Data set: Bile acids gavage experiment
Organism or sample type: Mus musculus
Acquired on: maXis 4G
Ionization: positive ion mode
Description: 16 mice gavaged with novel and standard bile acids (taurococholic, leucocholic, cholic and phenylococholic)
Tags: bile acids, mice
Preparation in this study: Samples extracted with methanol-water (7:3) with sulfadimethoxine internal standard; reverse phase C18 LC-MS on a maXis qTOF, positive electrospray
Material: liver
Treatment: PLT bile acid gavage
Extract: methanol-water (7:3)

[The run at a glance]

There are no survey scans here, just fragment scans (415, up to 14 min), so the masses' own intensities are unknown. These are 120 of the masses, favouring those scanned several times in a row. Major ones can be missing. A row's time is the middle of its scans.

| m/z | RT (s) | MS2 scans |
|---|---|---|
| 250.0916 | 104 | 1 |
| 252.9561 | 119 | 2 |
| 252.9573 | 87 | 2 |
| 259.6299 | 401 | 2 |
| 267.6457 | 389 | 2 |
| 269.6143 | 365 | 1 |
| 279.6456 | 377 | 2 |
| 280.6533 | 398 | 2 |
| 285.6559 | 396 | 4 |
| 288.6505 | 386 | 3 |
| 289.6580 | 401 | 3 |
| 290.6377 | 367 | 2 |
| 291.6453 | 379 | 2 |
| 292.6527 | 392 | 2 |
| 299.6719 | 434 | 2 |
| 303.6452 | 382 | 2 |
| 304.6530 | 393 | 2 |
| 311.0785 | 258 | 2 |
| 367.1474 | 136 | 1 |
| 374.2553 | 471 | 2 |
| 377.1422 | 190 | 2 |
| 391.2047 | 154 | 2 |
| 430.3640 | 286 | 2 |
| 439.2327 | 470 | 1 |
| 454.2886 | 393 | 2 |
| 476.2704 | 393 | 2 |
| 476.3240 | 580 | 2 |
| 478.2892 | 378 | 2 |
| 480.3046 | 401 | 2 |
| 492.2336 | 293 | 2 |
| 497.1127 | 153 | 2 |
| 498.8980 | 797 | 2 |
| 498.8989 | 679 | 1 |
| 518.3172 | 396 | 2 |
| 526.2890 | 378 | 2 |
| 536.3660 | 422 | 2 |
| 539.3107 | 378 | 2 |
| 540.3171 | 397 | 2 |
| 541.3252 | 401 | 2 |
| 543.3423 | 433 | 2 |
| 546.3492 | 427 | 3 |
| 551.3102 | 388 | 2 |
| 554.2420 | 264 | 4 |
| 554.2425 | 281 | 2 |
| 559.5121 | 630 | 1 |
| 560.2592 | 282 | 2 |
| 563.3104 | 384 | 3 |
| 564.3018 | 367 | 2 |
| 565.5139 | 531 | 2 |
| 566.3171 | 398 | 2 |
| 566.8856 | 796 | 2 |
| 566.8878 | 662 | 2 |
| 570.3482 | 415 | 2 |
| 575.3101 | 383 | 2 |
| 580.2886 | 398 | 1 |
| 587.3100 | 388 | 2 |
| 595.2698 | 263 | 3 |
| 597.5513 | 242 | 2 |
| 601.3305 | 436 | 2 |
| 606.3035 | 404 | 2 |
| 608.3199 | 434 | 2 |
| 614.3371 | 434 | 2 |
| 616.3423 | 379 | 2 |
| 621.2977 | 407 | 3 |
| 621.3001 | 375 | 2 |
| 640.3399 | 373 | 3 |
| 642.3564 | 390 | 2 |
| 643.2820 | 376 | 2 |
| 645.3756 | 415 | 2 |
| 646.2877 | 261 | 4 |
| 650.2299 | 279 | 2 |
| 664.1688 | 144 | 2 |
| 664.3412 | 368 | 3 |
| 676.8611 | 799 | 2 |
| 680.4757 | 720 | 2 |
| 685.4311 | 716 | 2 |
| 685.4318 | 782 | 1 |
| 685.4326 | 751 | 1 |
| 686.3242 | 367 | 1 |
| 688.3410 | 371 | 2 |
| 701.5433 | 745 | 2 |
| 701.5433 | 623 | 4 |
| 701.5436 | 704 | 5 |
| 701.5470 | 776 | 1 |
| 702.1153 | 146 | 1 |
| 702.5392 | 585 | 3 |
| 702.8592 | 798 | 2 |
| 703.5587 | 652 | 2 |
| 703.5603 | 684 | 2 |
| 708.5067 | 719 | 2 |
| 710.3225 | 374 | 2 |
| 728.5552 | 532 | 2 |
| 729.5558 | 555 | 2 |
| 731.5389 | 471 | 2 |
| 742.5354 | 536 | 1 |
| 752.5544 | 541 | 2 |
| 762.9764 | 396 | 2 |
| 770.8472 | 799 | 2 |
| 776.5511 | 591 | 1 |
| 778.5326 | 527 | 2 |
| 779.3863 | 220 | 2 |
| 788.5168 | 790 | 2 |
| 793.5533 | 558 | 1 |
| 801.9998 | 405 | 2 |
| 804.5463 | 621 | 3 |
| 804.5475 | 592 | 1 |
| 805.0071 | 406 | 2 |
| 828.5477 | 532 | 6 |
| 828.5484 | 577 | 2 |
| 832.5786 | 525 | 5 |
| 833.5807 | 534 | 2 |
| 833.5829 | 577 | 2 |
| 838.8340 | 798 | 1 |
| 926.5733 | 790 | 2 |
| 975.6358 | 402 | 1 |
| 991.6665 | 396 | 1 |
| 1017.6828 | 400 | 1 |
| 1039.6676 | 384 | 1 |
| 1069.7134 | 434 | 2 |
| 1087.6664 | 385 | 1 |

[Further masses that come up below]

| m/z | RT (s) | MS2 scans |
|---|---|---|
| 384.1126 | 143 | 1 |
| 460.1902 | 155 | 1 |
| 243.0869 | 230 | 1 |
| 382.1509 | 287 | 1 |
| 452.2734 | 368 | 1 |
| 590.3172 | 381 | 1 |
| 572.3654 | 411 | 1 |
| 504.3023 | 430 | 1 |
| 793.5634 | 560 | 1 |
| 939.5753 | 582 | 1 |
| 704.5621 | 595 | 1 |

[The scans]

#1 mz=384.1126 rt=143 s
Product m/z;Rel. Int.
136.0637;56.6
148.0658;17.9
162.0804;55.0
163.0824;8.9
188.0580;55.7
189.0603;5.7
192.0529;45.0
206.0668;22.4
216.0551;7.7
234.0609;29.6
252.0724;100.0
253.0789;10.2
[M+H]+ of S-N6-succinyladenosine (C14H17N5O8); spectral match. O=C(O)CC(Nc1ncnc2c1ncn2C1OC(CO)C(O)C1O)C(=O)O

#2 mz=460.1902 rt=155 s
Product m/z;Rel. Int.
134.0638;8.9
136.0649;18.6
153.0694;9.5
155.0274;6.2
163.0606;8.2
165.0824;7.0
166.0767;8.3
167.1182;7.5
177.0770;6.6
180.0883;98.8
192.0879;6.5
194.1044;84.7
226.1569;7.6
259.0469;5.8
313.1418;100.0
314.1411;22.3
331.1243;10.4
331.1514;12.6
Precursor loses C5H7NO3 to 331.1514. [M+H]+ of C20H25N7O6, probably 5-methyltetrahydrofolic acid, CN1c2c(nc(N)[nH]c2=O)NCC1CNc1ccc(C(=O)NC(CCC(=O)O)C(=O)O)cc1.
Ranked candidates for C20H25N7O6 [M+H]+: 5-methyltetrahydrofolic acid, CN1c2c(nc(N)[nH]c2=O)NCC1CNc1ccc(C(=O)NC(CCC(=O)O)C(=O)O)cc1, p=89%; other, p=11%

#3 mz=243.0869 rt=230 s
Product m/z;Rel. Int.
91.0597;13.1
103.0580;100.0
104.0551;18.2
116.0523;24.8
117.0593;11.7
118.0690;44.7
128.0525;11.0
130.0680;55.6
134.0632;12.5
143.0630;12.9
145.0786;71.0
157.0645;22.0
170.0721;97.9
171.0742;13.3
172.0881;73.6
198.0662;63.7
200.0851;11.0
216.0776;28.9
Level 2: lumichrome | C12H10N4O2 | [M+H]+ | Cc1cc2nc3[nH]c(=O)[nH]c(=O)c3nc2cc1C

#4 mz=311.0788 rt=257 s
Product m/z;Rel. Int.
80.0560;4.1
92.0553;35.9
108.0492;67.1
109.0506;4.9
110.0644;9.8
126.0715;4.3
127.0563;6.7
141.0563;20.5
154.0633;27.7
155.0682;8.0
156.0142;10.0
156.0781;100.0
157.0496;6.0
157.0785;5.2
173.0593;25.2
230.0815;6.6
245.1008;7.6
[M+H]+ of C12H14N4O4S, probably Sulfadimethoxine, COc1cc(NS(=O)(=O)c2ccc(N)cc2)nc(OC)n1.
Ranked candidates for C12H14N4O4S [M+H]+: Sulfadimethoxine, COc1cc(NS(=O)(=O)c2ccc(N)cc2)nc(OC)n1, p=78%; Sulfadoxine, COc1ncnc(NS(=O)(=O)c2ccc(N)cc2)c1OC, p=8%; sulphamoprine, COc1cc(OC)nc(NS(=O)(=O)c2ccc(N)cc2)n1, p=7%; other, p=7%

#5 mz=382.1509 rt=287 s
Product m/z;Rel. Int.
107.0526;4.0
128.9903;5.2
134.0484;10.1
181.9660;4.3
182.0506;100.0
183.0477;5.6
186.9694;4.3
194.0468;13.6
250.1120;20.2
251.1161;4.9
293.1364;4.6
Precursor loses C5H8O4 to 250.1120. [M+H]+ of C16H23N5O4S, probably CSc1nc(NCC=C(C)C)c2ncn(C3OC(CO)C(O)C3O)c2n1.
Ranked candidates for C16H23N5O4S [M+H]+: CSc1nc(NCC=C(C)C)c2ncn(C3OC(CO)C(O)C3O)c2n1, p=74%; other, p=26%

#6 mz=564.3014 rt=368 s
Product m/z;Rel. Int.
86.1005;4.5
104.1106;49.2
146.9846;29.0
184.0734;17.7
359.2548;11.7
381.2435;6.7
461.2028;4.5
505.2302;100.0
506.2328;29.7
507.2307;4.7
Precursor loses C3H9N to 505.2302. Probably LPC 20:5, C28H48NO7P, as [M+Na]+.

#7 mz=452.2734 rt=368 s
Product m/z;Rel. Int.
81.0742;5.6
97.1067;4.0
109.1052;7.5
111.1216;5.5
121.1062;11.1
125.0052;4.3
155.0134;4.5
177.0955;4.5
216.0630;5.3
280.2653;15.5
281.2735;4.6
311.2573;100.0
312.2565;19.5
LPE 16:1, C21H42NO7P, [M+H]+; lysophosphatidylethanolamine by its class-specific fragments. Double-bond position and branching are not determined.

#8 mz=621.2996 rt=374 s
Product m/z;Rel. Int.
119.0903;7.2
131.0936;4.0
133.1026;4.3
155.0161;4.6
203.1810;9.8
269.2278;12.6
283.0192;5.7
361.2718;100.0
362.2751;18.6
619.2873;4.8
Probably LPI 20:4, C29H49O12P, as [M+H]+.

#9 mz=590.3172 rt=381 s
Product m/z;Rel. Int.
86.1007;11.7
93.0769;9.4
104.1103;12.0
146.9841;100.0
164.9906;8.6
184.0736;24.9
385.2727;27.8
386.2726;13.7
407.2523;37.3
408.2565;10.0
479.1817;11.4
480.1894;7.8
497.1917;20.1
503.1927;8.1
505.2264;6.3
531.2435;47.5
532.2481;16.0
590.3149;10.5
Tentatively the lipid LPC 22:6 (C30H50NO7P, [M+Na]+).

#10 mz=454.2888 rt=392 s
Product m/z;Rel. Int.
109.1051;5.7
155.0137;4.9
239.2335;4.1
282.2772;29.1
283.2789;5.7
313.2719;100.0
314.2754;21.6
Lipid: LPE 16:0 (C21H44NO7P, [M+H]+).

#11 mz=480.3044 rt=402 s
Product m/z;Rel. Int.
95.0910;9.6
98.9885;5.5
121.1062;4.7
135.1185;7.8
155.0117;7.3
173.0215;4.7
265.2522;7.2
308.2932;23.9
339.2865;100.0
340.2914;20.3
Lipid: LPE 18:1 (C23H46NO7P, [M+H]+). The chain is known only by its carbons and double bonds.

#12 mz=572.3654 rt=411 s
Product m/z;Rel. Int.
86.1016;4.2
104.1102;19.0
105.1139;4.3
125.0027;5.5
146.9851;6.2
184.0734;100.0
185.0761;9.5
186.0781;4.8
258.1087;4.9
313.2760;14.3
Tentatively the lipid LPC 22:4 (C30H54NO7P, [M+H]+).

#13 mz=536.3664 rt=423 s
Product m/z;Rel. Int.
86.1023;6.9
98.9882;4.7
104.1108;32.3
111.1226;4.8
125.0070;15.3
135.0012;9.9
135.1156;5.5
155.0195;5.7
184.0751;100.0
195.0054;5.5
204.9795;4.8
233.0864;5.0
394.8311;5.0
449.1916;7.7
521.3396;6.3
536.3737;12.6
Probably LPC 19:1, C27H54NO7P, as [M+H]+.

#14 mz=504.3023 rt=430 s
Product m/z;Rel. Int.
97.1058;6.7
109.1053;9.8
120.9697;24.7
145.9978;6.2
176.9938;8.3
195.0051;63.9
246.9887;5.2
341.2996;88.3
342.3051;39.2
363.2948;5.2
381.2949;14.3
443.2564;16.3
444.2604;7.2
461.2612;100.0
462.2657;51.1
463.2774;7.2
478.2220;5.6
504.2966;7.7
Level 3: C23H48NO7P | [M+Na]+ | LPE 18:0 or isomer.

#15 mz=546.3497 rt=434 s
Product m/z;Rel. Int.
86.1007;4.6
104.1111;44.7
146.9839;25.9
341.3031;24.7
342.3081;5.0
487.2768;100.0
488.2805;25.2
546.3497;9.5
Lipid LPC 18:0 (C26H54NO7P, [M+Na]+), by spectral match. The spectrum gives chain length, not branching or attachment site.

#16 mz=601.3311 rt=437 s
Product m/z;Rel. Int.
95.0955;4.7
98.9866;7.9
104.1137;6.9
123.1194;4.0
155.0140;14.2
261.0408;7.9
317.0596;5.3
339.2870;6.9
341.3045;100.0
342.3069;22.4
Probably LPI 18:0, C27H53O12P, as [M+H]+.

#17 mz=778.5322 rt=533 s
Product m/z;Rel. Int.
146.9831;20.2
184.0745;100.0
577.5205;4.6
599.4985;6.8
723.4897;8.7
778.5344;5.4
Lipid PC 36:6 (C44H76NO8P, [M+H]+); chains and positions are not fixed.

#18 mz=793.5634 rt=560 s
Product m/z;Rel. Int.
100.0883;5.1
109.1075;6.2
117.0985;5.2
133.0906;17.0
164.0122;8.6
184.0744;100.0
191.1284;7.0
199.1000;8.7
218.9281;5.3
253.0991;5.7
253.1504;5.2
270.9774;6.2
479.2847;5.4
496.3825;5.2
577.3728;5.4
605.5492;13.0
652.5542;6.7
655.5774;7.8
Tentatively the lipid PS 35:1 (C41H78NO10P, [M+NH4]+).

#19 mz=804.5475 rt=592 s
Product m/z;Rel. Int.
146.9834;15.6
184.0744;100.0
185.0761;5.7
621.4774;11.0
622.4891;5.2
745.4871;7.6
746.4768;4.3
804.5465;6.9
Lipid PC 38:7 (C46H78NO8P, [M+H]+); chains and positions are not fixed.

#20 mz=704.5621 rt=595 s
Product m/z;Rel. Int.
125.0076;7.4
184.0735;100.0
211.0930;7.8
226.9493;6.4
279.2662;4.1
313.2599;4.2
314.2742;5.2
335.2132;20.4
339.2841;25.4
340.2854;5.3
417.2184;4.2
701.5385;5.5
Tentatively the lipid SM 33:2;O2 (C38H75N2O6P, [M+NH4]+). This scan alone may not settle the call.

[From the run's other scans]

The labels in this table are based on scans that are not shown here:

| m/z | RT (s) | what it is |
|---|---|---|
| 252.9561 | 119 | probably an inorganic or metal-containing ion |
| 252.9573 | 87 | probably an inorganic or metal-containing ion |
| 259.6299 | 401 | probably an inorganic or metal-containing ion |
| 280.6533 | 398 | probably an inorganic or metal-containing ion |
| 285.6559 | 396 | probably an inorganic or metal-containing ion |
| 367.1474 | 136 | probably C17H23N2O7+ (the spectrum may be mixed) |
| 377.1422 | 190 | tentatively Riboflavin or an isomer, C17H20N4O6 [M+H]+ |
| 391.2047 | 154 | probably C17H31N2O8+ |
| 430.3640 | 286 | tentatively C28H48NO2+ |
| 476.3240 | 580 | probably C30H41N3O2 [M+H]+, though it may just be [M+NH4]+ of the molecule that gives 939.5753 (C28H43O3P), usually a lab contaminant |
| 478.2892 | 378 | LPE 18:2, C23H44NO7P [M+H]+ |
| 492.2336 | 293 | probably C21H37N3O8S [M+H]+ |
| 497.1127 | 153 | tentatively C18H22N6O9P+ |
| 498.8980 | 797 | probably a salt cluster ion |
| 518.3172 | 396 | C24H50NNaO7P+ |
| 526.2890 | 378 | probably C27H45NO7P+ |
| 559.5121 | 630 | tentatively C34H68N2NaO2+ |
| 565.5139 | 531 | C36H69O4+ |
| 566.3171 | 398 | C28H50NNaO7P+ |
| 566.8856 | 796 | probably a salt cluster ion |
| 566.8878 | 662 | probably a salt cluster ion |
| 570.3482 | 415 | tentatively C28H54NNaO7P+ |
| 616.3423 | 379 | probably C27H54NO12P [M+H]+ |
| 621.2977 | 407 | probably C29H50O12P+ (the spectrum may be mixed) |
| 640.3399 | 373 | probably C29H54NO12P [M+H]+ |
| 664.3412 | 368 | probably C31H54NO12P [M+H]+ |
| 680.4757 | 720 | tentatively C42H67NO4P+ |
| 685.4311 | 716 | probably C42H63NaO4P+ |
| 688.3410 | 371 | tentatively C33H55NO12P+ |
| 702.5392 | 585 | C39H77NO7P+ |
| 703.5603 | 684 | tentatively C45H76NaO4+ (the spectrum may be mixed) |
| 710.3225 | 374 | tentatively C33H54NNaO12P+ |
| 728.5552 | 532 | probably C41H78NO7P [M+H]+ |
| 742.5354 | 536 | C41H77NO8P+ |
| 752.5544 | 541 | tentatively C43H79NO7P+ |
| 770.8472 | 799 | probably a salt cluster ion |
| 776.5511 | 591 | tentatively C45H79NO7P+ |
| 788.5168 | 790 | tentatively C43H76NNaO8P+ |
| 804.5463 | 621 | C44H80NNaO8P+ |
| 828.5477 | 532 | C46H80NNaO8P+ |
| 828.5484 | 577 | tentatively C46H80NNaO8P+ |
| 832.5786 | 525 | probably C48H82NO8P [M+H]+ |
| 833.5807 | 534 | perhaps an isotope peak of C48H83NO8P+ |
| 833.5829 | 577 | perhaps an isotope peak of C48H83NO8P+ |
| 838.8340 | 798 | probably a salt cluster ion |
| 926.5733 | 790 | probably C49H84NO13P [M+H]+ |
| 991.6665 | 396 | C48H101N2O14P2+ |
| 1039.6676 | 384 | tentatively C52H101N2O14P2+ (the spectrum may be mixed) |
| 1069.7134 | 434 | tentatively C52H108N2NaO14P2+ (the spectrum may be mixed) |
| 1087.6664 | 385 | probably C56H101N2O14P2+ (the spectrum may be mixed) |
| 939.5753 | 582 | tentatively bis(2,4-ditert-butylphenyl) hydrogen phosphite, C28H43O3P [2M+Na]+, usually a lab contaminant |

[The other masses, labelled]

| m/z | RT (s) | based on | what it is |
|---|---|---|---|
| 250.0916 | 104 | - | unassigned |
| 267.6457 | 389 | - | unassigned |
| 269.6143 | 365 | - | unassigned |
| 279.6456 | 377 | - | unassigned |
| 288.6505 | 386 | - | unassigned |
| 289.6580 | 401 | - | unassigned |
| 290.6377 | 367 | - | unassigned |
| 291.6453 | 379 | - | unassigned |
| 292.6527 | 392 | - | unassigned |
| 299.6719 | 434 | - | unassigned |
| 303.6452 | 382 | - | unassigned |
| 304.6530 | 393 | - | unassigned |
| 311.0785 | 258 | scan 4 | likely Sulfadimethoxine, C12H14N4O4S [M+H]+, often an added standard |
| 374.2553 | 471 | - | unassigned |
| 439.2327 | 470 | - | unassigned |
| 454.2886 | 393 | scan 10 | LPE 16:0, C21H44NO7P [M+H]+ |
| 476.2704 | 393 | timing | probably [M+Na]+ of the molecule that gives 454.2886 (LPE 16:0) |
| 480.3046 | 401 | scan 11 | LPE 18:1, C23H46NO7P [M+H]+ |
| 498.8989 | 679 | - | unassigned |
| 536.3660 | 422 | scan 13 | likely LPC 19:1, C27H54NO7P [M+H]+ |
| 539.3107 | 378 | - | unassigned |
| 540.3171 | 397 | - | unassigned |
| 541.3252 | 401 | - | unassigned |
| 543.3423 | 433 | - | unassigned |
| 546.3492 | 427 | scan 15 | putatively LPC 18:0, C26H54NO7P [M+Na]+ |
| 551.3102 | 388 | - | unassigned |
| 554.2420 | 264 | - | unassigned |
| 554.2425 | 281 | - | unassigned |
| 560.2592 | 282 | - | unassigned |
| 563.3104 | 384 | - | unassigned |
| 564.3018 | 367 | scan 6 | likely LPC 20:5, C28H48NO7P [M+Na]+ |
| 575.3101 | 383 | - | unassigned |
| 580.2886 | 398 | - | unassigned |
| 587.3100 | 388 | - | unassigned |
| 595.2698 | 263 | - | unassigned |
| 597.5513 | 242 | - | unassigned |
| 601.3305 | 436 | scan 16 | likely LPI 18:0, C27H53O12P [M+H]+ |
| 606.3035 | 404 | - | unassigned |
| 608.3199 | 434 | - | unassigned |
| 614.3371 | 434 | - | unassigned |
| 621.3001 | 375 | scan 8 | likely LPI 20:4, C29H49O12P [M+H]+ |
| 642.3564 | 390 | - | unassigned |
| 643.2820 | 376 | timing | probably [M+Na]+ of the molecule that gives 621.3001 (likely LPI 20:4) |
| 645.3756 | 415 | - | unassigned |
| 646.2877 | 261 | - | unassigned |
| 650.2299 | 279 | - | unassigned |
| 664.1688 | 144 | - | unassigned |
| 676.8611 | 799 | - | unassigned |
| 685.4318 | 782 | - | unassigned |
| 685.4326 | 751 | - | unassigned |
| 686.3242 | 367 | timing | probably [M+Na]+ of the molecule that gives 664.3412 (C31H54NO12P) |
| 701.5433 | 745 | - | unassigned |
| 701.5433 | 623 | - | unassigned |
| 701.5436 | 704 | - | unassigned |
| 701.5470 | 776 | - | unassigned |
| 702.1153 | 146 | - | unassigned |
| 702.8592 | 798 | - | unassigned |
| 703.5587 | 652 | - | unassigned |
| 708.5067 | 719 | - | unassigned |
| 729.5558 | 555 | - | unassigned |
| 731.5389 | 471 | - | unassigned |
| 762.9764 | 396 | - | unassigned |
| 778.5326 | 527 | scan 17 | PC 36:6, C44H76NO8P [M+H]+ |
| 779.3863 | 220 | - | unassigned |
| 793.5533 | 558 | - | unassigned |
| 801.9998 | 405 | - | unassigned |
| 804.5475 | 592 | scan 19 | PC 38:7, C46H78NO8P [M+H]+ |
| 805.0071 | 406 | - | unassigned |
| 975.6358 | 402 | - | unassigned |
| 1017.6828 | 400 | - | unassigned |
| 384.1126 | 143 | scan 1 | putatively S-N6-succinyladenosine, C14H17N5O8 [M+H]+ |
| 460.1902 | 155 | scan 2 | likely 5-methyltetrahydrofolic acid, C20H25N7O6 [M+H]+ |
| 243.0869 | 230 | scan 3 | putatively lumichrome, C12H10N4O2 [M+H]+ |
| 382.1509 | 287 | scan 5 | likely CSc1nc(NCC=C(C)C)c2ncn(C3OC(CO)C(O)C3O)c2n1, C16H23N5O4S [M+H]+ |
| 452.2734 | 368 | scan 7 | LPE 16:1, C21H42NO7P [M+H]+ |
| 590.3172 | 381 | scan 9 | tentatively LPC 22:6, C30H50NO7P [M+Na]+ |
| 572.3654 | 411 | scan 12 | tentatively LPC 22:4, C30H54NO7P [M+H]+ |
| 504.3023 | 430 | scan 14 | tentatively LPE 18:0 or an isomer, C23H48NO7P [M+Na]+ |
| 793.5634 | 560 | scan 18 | tentatively PS 35:1, C41H78NO10P [M+NH4]+ |
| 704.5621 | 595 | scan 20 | tentatively SM 33:2;O2, C38H75N2O6P [M+NH4]+ |

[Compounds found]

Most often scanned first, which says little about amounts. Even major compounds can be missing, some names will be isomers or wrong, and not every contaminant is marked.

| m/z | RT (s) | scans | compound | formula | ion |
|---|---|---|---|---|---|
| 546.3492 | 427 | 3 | putatively LPC 18:0 | C26H54NO7P | [M+Na]+ |
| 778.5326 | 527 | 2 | PC 36:6 | C44H76NO8P | [M+H]+ |
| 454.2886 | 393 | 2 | LPE 16:0 | C21H44NO7P | [M+H]+ |
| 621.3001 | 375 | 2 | likely LPI 20:4 | C29H49O12P | [M+H]+ |
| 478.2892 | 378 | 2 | LPE 18:2 | C23H44NO7P | [M+H]+ |
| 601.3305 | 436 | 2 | likely LPI 18:0 | C27H53O12P | [M+H]+ |
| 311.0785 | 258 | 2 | likely Sulfadimethoxine, often an added standard | C12H14N4O4S | [M+H]+ |
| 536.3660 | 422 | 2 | likely LPC 19:1 | C27H54NO7P | [M+H]+ |
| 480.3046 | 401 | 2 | LPE 18:1 | C23H46NO7P | [M+H]+ |
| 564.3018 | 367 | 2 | likely LPC 20:5 | C28H48NO7P | [M+Na]+ |
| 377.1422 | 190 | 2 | tentatively Riboflavin or an isomer | C17H20N4O6 | [M+H]+ |
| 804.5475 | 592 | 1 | PC 38:7 | C46H78NO8P | [M+H]+ |
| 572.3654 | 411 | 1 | tentatively LPC 22:4 | C30H54NO7P | [M+H]+ |
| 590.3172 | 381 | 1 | tentatively LPC 22:6 | C30H50NO7P | [M+Na]+ |
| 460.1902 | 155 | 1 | likely 5-methyltetrahydrofolic acid | C20H25N7O6 | [M+H]+ |
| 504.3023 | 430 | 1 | tentatively LPE 18:0 or an isomer | C23H48NO7P | [M+Na]+ |
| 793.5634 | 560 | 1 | tentatively PS 35:1 | C41H78NO10P | [M+NH4]+ |
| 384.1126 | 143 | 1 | putatively S-N6-succinyladenosine | C14H17N5O8 | [M+H]+ |
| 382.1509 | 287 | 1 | likely CSc1nc(NCC=C(C)C)c2ncn(C3OC(CO)C(O)C3O)c2n1 | C16H23N5O4S | [M+H]+ |
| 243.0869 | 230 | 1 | putatively lumichrome | C12H10N4O2 | [M+H]+ |
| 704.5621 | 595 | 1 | tentatively SM 33:2;O2 | C38H75N2O6P | [M+NH4]+ |
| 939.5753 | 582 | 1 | tentatively bis(2,4-ditert-butylphenyl) hydrogen phosphite, usually a lab contaminant | C28H43O3P | [2M+Na]+ |
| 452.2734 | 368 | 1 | LPE 16:1 | C21H42NO7P | [M+H]+ |